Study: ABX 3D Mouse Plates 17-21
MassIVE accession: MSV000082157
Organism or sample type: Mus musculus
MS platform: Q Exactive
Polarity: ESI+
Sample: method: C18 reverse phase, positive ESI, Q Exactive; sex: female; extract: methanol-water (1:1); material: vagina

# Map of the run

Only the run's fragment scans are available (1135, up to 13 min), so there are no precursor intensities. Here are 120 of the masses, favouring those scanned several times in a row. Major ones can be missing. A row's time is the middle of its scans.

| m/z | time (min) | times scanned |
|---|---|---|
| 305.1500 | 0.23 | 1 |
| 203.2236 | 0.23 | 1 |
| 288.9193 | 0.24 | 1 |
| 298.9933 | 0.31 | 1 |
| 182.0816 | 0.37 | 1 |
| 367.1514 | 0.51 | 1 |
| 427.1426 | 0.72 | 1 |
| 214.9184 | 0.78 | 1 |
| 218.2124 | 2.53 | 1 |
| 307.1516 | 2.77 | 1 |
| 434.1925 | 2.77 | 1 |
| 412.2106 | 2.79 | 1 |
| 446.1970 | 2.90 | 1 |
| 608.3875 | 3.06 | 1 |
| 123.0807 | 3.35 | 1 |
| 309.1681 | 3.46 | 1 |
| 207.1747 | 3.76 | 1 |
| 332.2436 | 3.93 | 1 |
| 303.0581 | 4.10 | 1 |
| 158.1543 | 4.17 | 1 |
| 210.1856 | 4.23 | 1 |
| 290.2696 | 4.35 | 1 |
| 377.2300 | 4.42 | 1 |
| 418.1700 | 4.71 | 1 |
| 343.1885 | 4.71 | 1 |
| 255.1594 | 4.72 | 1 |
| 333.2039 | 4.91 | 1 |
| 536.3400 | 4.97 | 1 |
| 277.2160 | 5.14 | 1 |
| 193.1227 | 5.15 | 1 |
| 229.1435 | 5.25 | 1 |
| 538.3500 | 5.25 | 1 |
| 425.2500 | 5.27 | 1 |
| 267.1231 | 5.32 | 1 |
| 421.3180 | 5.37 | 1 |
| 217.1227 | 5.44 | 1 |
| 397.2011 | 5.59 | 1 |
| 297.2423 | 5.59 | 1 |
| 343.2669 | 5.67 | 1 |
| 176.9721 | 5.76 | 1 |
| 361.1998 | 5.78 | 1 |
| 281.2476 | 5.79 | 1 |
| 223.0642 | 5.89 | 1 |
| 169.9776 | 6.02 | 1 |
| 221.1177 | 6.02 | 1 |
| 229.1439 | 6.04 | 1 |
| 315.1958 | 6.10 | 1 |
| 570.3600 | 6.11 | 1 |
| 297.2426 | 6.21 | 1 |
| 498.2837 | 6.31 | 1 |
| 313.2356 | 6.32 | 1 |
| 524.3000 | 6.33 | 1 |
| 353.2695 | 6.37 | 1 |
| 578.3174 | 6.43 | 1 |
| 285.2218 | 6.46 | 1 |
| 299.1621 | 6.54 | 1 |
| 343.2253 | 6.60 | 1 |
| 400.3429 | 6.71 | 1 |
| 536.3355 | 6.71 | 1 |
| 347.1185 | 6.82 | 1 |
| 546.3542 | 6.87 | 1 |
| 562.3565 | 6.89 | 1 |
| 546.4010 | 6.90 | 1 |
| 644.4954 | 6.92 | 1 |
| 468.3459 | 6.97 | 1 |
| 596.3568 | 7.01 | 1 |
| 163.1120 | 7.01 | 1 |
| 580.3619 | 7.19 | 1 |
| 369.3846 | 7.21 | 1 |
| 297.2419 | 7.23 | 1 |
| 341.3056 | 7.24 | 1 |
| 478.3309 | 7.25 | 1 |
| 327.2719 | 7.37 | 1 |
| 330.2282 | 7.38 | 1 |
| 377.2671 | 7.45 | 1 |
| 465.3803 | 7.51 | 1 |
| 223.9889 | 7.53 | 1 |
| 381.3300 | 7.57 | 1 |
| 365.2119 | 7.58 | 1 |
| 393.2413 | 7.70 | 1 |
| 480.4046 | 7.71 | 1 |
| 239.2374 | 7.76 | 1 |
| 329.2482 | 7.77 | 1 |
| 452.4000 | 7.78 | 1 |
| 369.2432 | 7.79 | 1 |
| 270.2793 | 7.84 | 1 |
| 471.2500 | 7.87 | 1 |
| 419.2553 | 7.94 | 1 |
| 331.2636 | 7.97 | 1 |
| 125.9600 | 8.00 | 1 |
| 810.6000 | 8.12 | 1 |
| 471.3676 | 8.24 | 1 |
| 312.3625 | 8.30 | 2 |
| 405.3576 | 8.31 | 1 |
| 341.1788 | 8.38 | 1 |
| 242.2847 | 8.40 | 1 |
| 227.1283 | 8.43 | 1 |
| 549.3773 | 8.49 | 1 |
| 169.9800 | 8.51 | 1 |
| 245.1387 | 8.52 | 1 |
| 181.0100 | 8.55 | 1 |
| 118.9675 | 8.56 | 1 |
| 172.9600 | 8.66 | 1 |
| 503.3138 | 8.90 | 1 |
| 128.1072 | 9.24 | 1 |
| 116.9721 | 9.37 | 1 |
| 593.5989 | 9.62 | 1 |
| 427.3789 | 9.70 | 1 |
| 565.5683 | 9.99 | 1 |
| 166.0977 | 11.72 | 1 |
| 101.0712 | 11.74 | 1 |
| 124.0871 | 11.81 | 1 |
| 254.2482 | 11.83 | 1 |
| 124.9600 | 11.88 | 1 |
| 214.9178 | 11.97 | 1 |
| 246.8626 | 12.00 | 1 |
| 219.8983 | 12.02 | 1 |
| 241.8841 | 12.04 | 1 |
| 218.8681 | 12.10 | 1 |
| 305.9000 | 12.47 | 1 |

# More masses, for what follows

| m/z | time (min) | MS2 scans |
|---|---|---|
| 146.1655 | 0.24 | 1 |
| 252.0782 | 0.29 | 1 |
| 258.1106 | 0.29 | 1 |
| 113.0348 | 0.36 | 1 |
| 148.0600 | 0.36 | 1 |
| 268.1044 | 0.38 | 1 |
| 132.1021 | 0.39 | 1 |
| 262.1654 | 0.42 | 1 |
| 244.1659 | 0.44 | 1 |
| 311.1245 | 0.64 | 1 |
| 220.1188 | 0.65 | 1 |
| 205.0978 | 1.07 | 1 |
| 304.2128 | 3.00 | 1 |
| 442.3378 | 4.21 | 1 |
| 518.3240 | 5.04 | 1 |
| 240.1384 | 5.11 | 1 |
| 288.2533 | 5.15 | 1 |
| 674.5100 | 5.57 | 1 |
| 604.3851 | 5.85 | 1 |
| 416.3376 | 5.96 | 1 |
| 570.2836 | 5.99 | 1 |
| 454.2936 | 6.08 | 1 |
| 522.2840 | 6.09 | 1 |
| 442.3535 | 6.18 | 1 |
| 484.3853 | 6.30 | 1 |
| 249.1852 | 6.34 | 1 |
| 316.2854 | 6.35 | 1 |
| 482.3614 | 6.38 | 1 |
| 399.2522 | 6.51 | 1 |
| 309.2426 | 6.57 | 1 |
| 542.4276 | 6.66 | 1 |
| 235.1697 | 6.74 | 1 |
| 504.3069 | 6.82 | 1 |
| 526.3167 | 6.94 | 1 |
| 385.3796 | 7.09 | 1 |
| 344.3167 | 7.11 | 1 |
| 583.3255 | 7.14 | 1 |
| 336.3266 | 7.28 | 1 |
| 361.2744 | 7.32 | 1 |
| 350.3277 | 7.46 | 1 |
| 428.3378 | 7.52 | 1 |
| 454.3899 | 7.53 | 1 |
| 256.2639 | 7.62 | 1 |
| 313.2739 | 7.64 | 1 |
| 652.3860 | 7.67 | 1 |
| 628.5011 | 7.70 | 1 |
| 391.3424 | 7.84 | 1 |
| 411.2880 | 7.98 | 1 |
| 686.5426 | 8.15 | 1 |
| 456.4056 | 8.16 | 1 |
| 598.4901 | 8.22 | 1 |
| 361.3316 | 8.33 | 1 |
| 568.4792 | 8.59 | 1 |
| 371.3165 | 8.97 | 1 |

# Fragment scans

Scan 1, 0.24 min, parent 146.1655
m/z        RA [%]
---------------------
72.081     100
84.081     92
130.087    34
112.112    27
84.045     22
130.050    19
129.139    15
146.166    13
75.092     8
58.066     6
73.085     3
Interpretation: Losses from the precursor: NH3 to 129.139. [M+H]+ of C7H19N3, probably spermidine, NCCCCNCCCN. Some main peaks are unassigned, so the spectrum may be mixed.

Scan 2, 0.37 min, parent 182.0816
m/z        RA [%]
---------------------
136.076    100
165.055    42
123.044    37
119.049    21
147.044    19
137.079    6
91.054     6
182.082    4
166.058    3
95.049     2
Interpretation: Losses: H3N (ammonia) to 165.055, CH2O2 (formic acid (or H2O + CO)) to 136.076. Diagnostic: 136.076 tyrosine immonium. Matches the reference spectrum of Tyrosine. Formula C9H11NO3, ion [M+H]+, structure NC(Cc1ccc(O)cc1)C(=O)O.

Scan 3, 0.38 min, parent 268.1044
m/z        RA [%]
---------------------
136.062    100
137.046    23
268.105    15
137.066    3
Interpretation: Fragments: 137.046 C5H5N4O+, 136.062 C5H6N5+. [M+H]+ of C10H13N5O4: Adenosine, Nc1ncnc2c1ncn2C1OC(CO)C(O)C1O.
Structure candidates for C10H13N5O4 [M+H]+, most likely first:
- 0.92 Adenosine, Nc1ncnc2c1ncn2C1OC(CO)C(O)C1O
- 0.08 other

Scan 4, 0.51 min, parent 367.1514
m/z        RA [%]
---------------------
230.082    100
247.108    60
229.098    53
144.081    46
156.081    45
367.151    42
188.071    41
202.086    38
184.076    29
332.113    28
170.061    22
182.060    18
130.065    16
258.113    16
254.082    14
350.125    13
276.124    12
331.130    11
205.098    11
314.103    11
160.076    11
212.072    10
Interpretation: Losses from the precursor: NH3 to 350.125, H2O + NH3 to 332.113, 2 H2O to 331.130, C6H10O5 to 205.098. Assigned product ions: 247.108 C13H15N2O3+, 230.082 C13H12NO3+. [M+H]+ of C17H22N2O7; probably 1-beta-D-Glucopyranosyl-L-tryptophan, NC(Cc1cn(C2OC(CO)C(O)C(O)C2O)c2ccccc12)C(=O)O or a near isomer.

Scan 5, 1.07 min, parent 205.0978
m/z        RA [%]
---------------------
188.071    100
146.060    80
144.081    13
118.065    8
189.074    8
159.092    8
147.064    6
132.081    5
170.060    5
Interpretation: Assigned product ions: 188.071 C11H10NO2+, 146.060 C9H8NO+. Putatively Tryptophan (C11H12N2O2, [M+H]+): NC(Cc1c[nH]c2ccccc12)C(=O)O Alternative with the same formula: O=C(O)CNCc1c[nH]c2ccccc12.

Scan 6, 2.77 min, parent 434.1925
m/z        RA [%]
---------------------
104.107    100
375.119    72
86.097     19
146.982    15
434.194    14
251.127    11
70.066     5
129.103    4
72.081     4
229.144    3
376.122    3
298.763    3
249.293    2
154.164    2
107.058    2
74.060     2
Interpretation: Losses from the precursor: C3H9N to 375.119. Assigned ions: 375.119 C14H25NaO8P+, 146.982 C2H5NaO4P+, 104.107 C5H14NO+, 86.097 C5H12N+. Tentatively the lipid LPC 9:1;O (C17H34NO8P, [M+Na]+).

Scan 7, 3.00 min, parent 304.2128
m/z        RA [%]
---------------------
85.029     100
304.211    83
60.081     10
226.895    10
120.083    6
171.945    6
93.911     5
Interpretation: Fragments: 85.029 C4H5O2+, 60.081 C3H10N+. Lipid: CAR 8:0;O (C15H29NO5, [M+H]+).

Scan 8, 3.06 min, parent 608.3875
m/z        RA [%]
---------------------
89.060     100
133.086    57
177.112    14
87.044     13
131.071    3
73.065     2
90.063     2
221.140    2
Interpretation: Peaks explained: 177.112 C8H17O4+, 133.086 C6H13O3+, 89.060 C4H9O2+. Level 3: C26H54O14 | [M+NH4]+ | HO-PEG13-OH or isomer | OCCOCCOCCOCCOCCOCCOCCOCCOCCOCCOCCOCCOCCO

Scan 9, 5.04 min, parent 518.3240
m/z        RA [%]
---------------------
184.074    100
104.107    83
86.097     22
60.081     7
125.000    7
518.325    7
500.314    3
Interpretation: LPC 18:3, C26H48NO7P, [M+H]+; lysophosphatidylcholine by its class-specific fragments.

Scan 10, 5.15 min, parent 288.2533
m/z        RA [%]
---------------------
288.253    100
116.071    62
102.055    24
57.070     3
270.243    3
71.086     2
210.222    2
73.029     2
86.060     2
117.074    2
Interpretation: Assigned product ions: 270.243 C16H32NO2+, 116.071 C5H10NO2+, 102.055 C4H8NO2+, 57.070 C4H9+. [M+H]+ of C16H33NO3; probably 2-(dodecylamino)-3-hydroxybutanoic acid, CCCCCCCCCCCCNC(C(=O)O)C(C)O or a near isomer.
Structure candidates for C16H33NO3 [M+H]+, most likely first:
- 0.34 2-(dodecylamino)-3-hydroxybutanoic acid, CCCCCCCCCCCCNC(C(=O)O)C(C)O
- 0.06 3-[2-hydroxydodecyl(methyl)amino]propanoic acid, CCCCCCCCCCC(O)CN(C)CCC(=O)O
- 0.60 other

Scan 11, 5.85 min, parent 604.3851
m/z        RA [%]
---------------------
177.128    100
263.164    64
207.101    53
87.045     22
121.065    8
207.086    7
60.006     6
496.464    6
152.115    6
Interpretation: [M+NH4]+ of C34H50O8, probably Cc1cc(CCC(=O)OCCOCCOCCOC(=O)CCc2cc(C)c(O)c(C(C)(C)C)c2)cc(C(C)(C)C)c1O.
Structure candidates for C34H50O8 [M+NH4]+, most likely first:
- 0.83 Cc1cc(CCC(=O)OCCOCCOCCOC(=O)CCc2cc(C)c(O)c(C(C)(C)C)c2)cc(C(C)(C)C)c1O
- 0.17 other

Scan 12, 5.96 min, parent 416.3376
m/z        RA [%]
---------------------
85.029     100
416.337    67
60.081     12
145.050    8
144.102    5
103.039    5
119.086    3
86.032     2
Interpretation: Fragment formulas: 145.050 C6H9O4+, 85.029 C4H5O2+, 60.081 C3H10N+. Level 3: CAR 16:0;O | C23H45NO5 | [M+H]+.

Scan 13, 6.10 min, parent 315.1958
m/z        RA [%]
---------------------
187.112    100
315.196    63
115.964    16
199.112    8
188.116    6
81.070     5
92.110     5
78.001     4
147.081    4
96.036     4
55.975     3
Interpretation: Assigned product ions: 199.112 C14H15O+, 187.112 C13H15O+. Tentatively CC(C)c1ccc2c(c1)C(=O)CC1C(C)(C(=O)O)CCCC21C (C20H26O3, [M+H]+).
Structure candidates for C20H26O3 [M+H]+, most likely first:
- 0.64 CC(C)c1ccc2c(c1)C(=O)CC1C(C)(C(=O)O)CCCC21C
- 0.06 CC(C)c1ccc2c(c1)C(=O)CC1C(C)(C)CCCC21C(=O)O
- 0.05 CC(C)c1ccc2c(c1)C(=O)CC1C(C)(OC=O)CCCC21C
- 0.04 CC(C)c1ccc2c(c1)CC(=O)C1C(C)(C(=O)O)CCCC21C
- 0.04 CC(C)c1ccc2c(c1)C(=O)CC1(C)C(C(=O)O)CCCC21C
- 0.17 other

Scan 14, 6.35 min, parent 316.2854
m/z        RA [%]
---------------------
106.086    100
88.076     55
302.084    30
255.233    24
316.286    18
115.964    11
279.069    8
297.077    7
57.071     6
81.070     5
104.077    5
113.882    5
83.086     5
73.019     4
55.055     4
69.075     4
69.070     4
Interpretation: Assigned ions: 255.233 C16H31O2+, 106.086 C4H12NO2+, 88.076 C4H10NO+, 83.086 C6H11+, 81.070 C6H9+, 57.071 C4H9+. Tentatively N,N-bis(2-hydroxyethyl)tetradecanamide, CCCCCCCCCCCCCC(=O)N(CCO)CCO or a related isomer (C18H37NO3, [M+H]+).

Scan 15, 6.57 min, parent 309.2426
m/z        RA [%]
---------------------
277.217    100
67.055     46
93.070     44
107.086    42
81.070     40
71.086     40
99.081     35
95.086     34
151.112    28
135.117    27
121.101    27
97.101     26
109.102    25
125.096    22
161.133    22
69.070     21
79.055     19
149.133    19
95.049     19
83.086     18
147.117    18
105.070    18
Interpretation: Losses from the precursor: CH4O to 277.217. Assigned ions: 277.217 C18H29O2+, 93.070 C7H9+, 67.055 C5H7+. Tentatively the lipid FA 18:3;O methyl ester (C19H32O3, [M+H]+).

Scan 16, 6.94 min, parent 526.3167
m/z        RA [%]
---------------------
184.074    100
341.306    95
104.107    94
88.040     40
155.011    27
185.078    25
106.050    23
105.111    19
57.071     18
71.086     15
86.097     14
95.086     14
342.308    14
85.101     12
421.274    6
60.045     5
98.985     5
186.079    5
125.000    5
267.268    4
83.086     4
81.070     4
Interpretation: Fragments: 341.306 C21H41O3+, 184.074 C5H15NO4P+, 104.107 C5H14NO+, 88.040 C3H6NO2+. Tentatively the lipid LPS 18:0 (C24H48NO9P, [M+H]+).

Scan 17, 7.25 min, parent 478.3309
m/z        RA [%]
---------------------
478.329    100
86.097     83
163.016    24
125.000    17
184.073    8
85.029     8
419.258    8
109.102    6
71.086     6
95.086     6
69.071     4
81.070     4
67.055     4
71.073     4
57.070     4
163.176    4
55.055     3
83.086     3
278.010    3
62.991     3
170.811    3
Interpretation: Assigned product ions: 419.258 C21H40O6P+, 184.073 C5H15NO4P+, 163.016 C5H8O4P+, 125.000 C2H6O4P+, 86.097 C5H12N+, 85.029 C4H5O2+. Tentatively the lipid LPC 16:0 (C24H50NO7P, [M+H-H2O]+).

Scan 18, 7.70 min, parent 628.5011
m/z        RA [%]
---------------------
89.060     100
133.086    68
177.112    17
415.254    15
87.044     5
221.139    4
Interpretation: Peaks explained: 133.086 C6H13O3+, 89.060 C4H9O2+. Tentatively CCCCCCCCCCCCCCOCCOCCOCCOCCOCCOCCOCCOCCOCCO or a related isomer (C32H66O10, [M+NH4]+).

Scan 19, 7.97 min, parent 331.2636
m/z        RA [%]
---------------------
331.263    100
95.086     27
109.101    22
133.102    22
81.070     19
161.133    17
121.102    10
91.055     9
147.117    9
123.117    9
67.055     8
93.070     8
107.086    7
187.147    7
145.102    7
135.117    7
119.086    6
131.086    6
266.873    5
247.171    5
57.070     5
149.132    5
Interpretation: Fragment formulas: 133.102 C10H13+, 109.101 C8H13+, 95.086 C7H11+. Tentatively the lipid FA 22:4;O (C22H36O3, [M+H-H2O]+).

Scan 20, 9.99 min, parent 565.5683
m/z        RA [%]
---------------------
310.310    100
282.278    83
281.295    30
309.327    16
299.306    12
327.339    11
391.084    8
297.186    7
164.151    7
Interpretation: [M+H]+ of C36H72N2O2; probably N-[2-(hexadecanoylamino)ethyl]octadecanamide, CCCCCCCCCCCCCCCCCC(=O)NCCNC(=O)CCCCCCCCCCCCCCC or a near isomer. Class: Fatty Acyls.

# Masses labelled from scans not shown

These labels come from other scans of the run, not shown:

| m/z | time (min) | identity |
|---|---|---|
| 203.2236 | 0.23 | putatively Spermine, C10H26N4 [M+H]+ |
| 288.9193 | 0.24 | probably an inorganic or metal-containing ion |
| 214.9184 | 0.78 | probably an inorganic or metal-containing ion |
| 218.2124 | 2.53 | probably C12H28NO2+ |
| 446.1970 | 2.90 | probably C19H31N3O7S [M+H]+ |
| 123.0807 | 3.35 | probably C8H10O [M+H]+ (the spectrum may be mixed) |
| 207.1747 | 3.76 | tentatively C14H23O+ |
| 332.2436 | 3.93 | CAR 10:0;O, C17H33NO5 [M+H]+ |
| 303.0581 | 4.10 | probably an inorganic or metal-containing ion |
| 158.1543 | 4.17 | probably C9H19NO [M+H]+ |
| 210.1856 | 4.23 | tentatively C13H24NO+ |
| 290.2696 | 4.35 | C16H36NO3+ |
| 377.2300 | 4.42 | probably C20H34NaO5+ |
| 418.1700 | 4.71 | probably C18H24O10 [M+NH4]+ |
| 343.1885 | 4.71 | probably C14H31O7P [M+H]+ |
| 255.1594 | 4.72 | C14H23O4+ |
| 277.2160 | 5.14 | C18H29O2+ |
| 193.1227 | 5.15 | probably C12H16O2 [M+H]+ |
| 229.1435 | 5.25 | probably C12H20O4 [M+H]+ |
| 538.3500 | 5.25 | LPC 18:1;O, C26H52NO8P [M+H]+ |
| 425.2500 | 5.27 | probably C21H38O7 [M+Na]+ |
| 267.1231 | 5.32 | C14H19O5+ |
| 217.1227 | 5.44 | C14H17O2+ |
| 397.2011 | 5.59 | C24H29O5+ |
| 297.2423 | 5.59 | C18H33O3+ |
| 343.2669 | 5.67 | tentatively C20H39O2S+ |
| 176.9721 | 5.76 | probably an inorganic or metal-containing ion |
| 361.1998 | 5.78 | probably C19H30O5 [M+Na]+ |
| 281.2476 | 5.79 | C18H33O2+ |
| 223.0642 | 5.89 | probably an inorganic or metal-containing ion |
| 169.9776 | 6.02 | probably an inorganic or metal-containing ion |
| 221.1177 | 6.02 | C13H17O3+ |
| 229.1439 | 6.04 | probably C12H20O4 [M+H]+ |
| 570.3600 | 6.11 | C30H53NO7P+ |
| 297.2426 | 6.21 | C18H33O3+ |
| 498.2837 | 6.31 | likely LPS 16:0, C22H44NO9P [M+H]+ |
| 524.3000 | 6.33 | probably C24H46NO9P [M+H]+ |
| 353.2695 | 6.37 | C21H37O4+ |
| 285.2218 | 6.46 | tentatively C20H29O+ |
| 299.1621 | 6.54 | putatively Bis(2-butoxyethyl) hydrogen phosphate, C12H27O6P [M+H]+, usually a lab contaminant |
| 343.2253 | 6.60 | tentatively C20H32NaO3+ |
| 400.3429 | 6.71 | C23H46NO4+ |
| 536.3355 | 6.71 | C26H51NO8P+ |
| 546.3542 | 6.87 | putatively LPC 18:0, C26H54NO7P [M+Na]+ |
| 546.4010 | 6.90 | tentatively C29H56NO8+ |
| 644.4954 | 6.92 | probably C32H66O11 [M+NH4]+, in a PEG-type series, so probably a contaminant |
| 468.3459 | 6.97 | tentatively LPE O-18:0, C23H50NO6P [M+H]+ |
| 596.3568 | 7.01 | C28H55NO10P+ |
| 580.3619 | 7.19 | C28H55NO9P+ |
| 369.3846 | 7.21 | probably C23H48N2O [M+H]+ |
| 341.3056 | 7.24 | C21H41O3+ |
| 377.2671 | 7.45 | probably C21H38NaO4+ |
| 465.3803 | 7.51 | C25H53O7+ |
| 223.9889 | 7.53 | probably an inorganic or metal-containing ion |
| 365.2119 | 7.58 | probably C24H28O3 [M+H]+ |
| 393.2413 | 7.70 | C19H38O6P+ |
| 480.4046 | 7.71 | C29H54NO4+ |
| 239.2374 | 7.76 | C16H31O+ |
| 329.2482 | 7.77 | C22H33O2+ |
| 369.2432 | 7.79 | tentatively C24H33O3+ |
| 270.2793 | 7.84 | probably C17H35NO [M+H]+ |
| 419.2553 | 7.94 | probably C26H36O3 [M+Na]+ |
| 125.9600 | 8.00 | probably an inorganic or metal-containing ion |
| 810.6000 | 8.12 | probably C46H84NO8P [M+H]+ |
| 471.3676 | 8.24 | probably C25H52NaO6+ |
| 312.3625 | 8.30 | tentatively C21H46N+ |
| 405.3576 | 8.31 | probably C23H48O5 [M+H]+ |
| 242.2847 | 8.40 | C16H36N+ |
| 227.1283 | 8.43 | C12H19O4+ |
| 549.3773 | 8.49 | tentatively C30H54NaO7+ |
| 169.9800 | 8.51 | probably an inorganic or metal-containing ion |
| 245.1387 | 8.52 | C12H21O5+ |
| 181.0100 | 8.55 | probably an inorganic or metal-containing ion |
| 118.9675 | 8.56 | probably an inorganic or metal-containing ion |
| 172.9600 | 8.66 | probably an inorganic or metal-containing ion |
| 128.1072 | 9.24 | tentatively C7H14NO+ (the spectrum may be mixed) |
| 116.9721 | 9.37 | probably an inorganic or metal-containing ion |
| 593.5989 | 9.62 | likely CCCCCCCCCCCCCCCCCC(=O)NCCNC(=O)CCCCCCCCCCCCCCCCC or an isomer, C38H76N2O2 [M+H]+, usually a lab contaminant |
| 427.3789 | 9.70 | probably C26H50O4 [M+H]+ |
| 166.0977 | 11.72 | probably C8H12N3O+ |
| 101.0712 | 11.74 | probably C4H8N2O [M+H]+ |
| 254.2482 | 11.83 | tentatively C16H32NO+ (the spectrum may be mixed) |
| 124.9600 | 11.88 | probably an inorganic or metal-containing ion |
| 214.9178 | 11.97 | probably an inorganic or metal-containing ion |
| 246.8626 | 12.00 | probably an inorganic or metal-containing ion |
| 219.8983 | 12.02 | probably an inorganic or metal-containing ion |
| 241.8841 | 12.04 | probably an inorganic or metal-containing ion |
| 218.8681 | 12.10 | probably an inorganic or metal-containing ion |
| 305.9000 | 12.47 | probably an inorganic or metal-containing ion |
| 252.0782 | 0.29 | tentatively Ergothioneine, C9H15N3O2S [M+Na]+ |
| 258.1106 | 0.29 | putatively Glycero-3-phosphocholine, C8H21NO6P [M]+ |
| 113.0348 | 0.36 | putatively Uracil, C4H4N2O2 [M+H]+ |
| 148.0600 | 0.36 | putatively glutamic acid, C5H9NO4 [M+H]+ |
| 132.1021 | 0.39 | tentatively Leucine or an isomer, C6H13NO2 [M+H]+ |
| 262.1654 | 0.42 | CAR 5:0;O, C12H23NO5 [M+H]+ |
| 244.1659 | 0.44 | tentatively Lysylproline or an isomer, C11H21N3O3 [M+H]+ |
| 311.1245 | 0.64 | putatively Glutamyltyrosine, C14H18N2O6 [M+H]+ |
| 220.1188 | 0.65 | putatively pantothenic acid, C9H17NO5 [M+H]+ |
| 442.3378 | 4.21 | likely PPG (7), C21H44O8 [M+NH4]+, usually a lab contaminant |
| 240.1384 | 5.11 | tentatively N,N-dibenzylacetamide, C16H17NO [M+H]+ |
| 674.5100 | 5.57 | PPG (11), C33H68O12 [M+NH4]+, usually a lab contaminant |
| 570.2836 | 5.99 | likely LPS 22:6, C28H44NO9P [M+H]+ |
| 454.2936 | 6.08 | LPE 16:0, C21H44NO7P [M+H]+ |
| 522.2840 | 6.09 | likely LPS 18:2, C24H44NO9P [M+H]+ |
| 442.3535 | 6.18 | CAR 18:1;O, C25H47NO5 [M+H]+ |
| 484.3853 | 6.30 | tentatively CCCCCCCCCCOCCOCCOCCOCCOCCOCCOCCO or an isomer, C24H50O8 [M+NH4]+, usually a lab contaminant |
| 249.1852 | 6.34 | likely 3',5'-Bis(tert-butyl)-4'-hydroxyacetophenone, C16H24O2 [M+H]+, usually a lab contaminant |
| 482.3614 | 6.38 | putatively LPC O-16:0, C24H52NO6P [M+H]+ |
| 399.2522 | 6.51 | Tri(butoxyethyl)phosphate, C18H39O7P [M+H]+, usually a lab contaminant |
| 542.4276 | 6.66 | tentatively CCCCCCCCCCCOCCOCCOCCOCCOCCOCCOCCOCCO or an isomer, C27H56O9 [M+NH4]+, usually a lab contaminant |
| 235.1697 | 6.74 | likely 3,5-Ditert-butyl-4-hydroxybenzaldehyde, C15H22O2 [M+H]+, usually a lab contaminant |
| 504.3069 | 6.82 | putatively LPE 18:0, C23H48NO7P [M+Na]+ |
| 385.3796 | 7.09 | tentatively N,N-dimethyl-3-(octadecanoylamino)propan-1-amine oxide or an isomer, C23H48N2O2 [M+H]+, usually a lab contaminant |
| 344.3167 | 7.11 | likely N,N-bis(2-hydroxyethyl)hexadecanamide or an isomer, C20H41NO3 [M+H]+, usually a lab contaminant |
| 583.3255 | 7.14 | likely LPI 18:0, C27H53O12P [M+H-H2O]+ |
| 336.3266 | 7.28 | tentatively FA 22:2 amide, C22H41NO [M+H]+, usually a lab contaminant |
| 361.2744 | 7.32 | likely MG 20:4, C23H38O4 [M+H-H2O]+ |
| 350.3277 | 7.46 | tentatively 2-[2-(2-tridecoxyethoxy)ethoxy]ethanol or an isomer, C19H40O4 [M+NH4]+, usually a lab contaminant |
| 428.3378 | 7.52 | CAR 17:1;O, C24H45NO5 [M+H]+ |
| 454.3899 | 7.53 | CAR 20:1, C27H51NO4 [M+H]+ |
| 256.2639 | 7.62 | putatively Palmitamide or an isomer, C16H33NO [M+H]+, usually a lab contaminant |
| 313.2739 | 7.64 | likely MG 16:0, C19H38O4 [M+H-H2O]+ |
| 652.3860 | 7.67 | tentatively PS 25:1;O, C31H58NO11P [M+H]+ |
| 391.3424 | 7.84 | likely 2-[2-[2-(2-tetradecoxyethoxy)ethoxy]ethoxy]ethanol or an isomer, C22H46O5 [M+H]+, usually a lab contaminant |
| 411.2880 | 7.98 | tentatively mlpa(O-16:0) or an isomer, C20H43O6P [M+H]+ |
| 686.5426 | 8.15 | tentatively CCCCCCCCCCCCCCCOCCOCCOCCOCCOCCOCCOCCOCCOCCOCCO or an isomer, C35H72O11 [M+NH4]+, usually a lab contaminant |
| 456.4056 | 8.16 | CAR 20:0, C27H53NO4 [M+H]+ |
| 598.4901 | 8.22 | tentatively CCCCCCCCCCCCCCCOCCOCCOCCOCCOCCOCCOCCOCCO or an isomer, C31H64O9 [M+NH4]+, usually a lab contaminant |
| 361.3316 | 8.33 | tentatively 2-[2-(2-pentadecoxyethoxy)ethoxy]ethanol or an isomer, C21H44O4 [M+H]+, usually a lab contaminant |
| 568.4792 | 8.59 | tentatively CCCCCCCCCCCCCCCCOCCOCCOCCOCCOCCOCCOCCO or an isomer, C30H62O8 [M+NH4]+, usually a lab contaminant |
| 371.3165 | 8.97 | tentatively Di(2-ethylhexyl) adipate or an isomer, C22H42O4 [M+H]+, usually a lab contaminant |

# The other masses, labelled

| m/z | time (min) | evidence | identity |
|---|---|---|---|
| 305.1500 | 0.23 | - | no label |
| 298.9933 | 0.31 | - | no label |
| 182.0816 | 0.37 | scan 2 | putatively Tyrosine, C9H11NO3 [M+H]+ |
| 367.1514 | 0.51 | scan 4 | likely 1-beta-D-Glucopyranosyl-L-tryptophan or an isomer, C17H22N2O7 [M+H]+ |
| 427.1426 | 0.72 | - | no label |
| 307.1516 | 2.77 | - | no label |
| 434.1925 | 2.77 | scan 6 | tentatively LPC 9:1;O, C17H34NO8P [M+Na]+ |
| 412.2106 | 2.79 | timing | probably [M+H]+ of the molecule that gives 434.1925 (tentatively LPC 9:1;O) |
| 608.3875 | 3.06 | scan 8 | tentatively HO-PEG13-OH or an isomer, C26H54O14 [M+NH4]+, usually a lab contaminant |
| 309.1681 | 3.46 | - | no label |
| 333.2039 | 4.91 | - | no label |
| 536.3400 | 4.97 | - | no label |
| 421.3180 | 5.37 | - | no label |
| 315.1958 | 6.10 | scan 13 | tentatively CC(C)c1ccc2c(c1)C(=O)CC1C(C)(C(=O)O)CCCC21C, C20H26O3 [M+H]+ |
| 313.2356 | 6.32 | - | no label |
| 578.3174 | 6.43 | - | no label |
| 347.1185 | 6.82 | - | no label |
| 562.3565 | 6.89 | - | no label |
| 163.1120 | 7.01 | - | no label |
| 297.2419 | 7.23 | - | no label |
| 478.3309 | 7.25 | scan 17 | tentatively LPC 16:0, C24H50NO7P [M+H-H2O]+ |
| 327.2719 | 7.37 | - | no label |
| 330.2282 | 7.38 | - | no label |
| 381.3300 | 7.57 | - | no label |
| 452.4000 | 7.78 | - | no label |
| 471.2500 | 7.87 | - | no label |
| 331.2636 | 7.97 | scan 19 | tentatively FA 22:4;O, C22H36O3 [M+H-H2O]+ |
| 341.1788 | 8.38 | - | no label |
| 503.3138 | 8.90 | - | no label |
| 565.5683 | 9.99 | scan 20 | likely N-[2-(hexadecanoylamino)ethyl]octadecanamide or an isomer, C36H72N2O2 [M+H]+, usually a lab contaminant |
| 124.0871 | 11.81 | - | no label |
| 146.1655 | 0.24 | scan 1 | likely spermidine, C7H19N3 [M+H]+ (the spectrum may be mixed) |
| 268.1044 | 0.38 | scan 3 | Adenosine, C10H13N5O4 [M+H]+ |
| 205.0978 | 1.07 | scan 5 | putatively Tryptophan or an isomer, C11H12N2O2 [M+H]+ |
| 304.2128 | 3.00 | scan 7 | CAR 8:0;O, C15H29NO5 [M+H]+ |
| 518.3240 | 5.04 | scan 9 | LPC 18:3, C26H48NO7P [M+H]+ |
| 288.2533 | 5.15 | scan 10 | likely 2-(dodecylamino)-3-hydroxybutanoic acid or an isomer, C16H33NO3 [M+H]+ |
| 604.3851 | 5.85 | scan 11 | likely Cc1cc(CCC(=O)OCCOCCOCCOC(=O)CCc2cc(C)c(O)c(C(C)(C)C)c2)cc(C(C)(C)C)c1O, C34H50O8 [M+NH4]+, usually a lab contaminant |
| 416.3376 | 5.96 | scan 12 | CAR 16:0;O, C23H45NO5 [M+H]+ |
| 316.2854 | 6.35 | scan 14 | tentatively N,N-bis(2-hydroxyethyl)tetradecanamide or an isomer, C18H37NO3 [M+H]+, usually a lab contaminant |
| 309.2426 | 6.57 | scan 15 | tentatively FA 18:3;O methyl ester, C19H32O3 [M+H]+ |
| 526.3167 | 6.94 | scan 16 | tentatively LPS 18:0, C24H48NO9P [M+H]+ |
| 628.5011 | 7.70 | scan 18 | tentatively CCCCCCCCCCCCCCOCCOCCOCCOCCOCCOCCOCCOCCOCCO or an isomer, C32H66O10 [M+NH4]+, usually a lab contaminant |

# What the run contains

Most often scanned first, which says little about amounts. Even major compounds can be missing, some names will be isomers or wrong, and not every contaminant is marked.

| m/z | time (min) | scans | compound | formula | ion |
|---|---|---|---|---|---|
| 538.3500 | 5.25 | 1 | LPC 18:1;O | C26H52NO8P | [M+H]+ |
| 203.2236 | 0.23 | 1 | putatively Spermine | C10H26N4 | [M+H]+ |
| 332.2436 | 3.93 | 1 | CAR 10:0;O | C17H33NO5 | [M+H]+ |
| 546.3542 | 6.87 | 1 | putatively LPC 18:0 | C26H54NO7P | [M+Na]+ |
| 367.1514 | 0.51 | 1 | likely 1-beta-D-Glucopyranosyl-L-tryptophan or an isomer | C17H22N2O7 | [M+H]+ |
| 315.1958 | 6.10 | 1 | tentatively CC(C)c1ccc2c(c1)C(=O)CC1C(C)(C(=O)O)CCCC21C | C20H26O3 | [M+H]+ |
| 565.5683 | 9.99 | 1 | likely N-[2-(hexadecanoylamino)ethyl]octadecanamide or an isomer, usually a lab contaminant | C36H72N2O2 | [M+H]+ |
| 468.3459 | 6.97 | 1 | tentatively LPE O-18:0 | C23H50NO6P | [M+H]+ |
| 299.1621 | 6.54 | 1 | putatively Bis(2-butoxyethyl) hydrogen phosphate, usually a lab contaminant | C12H27O6P | [M+H]+ |
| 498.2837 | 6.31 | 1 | likely LPS 16:0 | C22H44NO9P | [M+H]+ |
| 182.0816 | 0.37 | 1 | putatively Tyrosine | C9H11NO3 | [M+H]+ |
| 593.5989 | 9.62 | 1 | likely CCCCCCCCCCCCCCCCCC(=O)NCCNC(=O)CCCCCCCCCCCCCCCCC or an isomer, usually a lab contaminant | C38H76N2O2 | [M+H]+ |
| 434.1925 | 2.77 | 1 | tentatively LPC 9:1;O | C17H34NO8P | [M+Na]+ |
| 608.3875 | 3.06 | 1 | tentatively HO-PEG13-OH or an isomer, usually a lab contaminant | C26H54O14 | [M+NH4]+ |
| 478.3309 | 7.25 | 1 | tentatively LPC 16:0 | C24H50NO7P | [M+H-H2O]+ |
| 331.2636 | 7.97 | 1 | tentatively FA 22:4;O | C22H36O3 | [M+H-H2O]+ |
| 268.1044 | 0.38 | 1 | Adenosine | C10H13N5O4 | [M+H]+ |
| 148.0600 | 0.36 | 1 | putatively glutamic acid | C5H9NO4 | [M+H]+ |
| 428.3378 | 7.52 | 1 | CAR 17:1;O | C24H45NO5 | [M+H]+ |
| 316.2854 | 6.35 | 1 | tentatively N,N-bis(2-hydroxyethyl)tetradecanamide or an isomer, usually a lab contaminant | C18H37NO3 | [M+H]+ |
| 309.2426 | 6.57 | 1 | tentatively FA 18:3;O methyl ester | C19H32O3 | [M+H]+ |
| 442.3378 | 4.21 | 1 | likely PPG (7), usually a lab contaminant | C21H44O8 | [M+NH4]+ |
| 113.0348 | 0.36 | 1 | putatively Uracil | C4H4N2O2 | [M+H]+ |
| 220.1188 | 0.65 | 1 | putatively pantothenic acid | C9H17NO5 | [M+H]+ |
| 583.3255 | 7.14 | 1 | likely LPI 18:0 | C27H53O12P | [M+H-H2O]+ |
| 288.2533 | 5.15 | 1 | likely 2-(dodecylamino)-3-hydroxybutanoic acid or an isomer | C16H33NO3 | [M+H]+ |
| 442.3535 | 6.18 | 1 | CAR 18:1;O | C25H47NO5 | [M+H]+ |
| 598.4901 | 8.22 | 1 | tentatively CCCCCCCCCCCCCCCOCCOCCOCCOCCOCCOCCOCCOCCO or an isomer, usually a lab contaminant | C31H64O9 | [M+NH4]+ |
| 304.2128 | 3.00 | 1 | CAR 8:0;O | C15H29NO5 | [M+H]+ |
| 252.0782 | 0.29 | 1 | tentatively Ergothioneine | C9H15N3O2S | [M+Na]+ |
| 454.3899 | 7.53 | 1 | CAR 20:1 | C27H51NO4 | [M+H]+ |
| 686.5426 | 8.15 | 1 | tentatively CCCCCCCCCCCCCCCOCCOCCOCCOCCOCCOCCOCCOCCOCCOCCO or an isomer, usually a lab contaminant | C35H72O11 | [M+NH4]+ |
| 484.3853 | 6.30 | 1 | tentatively CCCCCCCCCCOCCOCCOCCOCCOCCOCCOCCO or an isomer, usually a lab contaminant | C24H50O8 | [M+NH4]+ |
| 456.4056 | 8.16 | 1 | CAR 20:0 | C27H53NO4 | [M+H]+ |
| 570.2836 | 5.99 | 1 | likely LPS 22:6 | C28H44NO9P | [M+H]+ |
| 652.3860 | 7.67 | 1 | tentatively PS 25:1;O | C31H58NO11P | [M+H]+ |
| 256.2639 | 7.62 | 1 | putatively Palmitamide or an isomer, usually a lab contaminant | C16H33NO | [M+H]+ |
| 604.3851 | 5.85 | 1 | likely Cc1cc(CCC(=O)OCCOCCOCCOC(=O)CCc2cc(C)c(O)c(C(C)(C)C)c2)cc(C(C)(C)C)c1O, usually a lab contaminant | C34H50O8 | [M+NH4]+ |
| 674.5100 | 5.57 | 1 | PPG (11), usually a lab contaminant | C33H68O12 | [M+NH4]+ |
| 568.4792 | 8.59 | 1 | tentatively CCCCCCCCCCCCCCCCOCCOCCOCCOCCOCCOCCOCCO or an isomer, usually a lab contaminant | C30H62O8 | [M+NH4]+ |
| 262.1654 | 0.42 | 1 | CAR 5:0;O | C12H23NO5 | [M+H]+ |
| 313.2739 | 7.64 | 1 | likely MG 16:0 | C19H38O4 | [M+H-H2O]+ |
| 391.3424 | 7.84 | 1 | likely 2-[2-[2-(2-tetradecoxyethoxy)ethoxy]ethoxy]ethanol or an isomer, usually a lab contaminant | C22H46O5 | [M+H]+ |
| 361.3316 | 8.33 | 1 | tentatively 2-[2-(2-pentadecoxyethoxy)ethoxy]ethanol or an isomer, usually a lab contaminant | C21H44O4 | [M+H]+ |
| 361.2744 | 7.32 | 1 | likely MG 20:4 | C23H38O4 | [M+H-H2O]+ |
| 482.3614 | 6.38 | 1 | putatively LPC O-16:0 | C24H52NO6P | [M+H]+ |
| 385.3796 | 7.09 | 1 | tentatively N,N-dimethyl-3-(octadecanoylamino)propan-1-amine oxide or an isomer, usually a lab contaminant | C23H48N2O2 | [M+H]+ |
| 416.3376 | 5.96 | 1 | CAR 16:0;O | C23H45NO5 | [M+H]+ |
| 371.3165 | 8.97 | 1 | tentatively Di(2-ethylhexyl) adipate or an isomer, usually a lab contaminant | C22H42O4 | [M+H]+ |
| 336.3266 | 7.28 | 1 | tentatively FA 22:2 amide, usually a lab contaminant | C22H41NO | [M+H]+ |
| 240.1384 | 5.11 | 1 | tentatively N,N-dibenzylacetamide | C16H17NO | [M+H]+ |
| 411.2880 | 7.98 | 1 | tentatively mlpa(O-16:0) or an isomer | C20H43O6P | [M+H]+ |
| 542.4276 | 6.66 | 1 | tentatively CCCCCCCCCCCOCCOCCOCCOCCOCCOCCOCCOCCO or an isomer, usually a lab contaminant | C27H56O9 | [M+NH4]+ |
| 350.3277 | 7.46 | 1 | tentatively 2-[2-(2-tridecoxyethoxy)ethoxy]ethanol or an isomer, usually a lab contaminant | C19H40O4 | [M+NH4]+ |
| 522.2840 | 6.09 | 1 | likely LPS 18:2 | C24H44NO9P | [M+H]+ |
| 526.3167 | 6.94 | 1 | tentatively LPS 18:0 | C24H48NO9P | [M+H]+ |
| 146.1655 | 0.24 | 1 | likely spermidine (the spectrum may be mixed) | C7H19N3 | [M+H]+ |
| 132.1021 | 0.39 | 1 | tentatively Leucine or an isomer | C6H13NO2 | [M+H]+ |
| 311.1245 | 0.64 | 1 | putatively Glutamyltyrosine | C14H18N2O6 | [M+H]+ |
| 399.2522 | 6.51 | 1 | Tri(butoxyethyl)phosphate, usually a lab contaminant | C18H39O7P | [M+H]+ |
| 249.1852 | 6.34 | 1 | likely 3',5'-Bis(tert-butyl)-4'-hydroxyacetophenone, usually a lab contaminant | C16H24O2 | [M+H]+ |
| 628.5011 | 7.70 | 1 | tentatively CCCCCCCCCCCCCCOCCOCCOCCOCCOCCOCCOCCOCCOCCO or an isomer, usually a lab contaminant | C32H66O10 | [M+NH4]+ |
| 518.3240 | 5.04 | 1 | LPC 18:3 | C26H48NO7P | [M+H]+ |
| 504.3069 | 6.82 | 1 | putatively LPE 18:0 | C23H48NO7P | [M+Na]+ |
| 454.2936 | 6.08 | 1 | LPE 16:0 | C21H44NO7P | [M+H]+ |
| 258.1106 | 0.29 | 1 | putatively Glycero-3-phosphocholine | C8H21NO6P | [M]+ |
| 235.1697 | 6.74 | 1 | likely 3,5-Ditert-butyl-4-hydroxybenzaldehyde, usually a lab contaminant | C15H22O2 | [M+H]+ |
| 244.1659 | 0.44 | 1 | tentatively Lysylproline or an isomer | C11H21N3O3 | [M+H]+ |
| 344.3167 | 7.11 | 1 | likely N,N-bis(2-hydroxyethyl)hexadecanamide or an isomer, usually a lab contaminant | C20H41NO3 | [M+H]+ |
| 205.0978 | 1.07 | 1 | putatively Tryptophan or an isomer | C11H12N2O2 | [M+H]+ |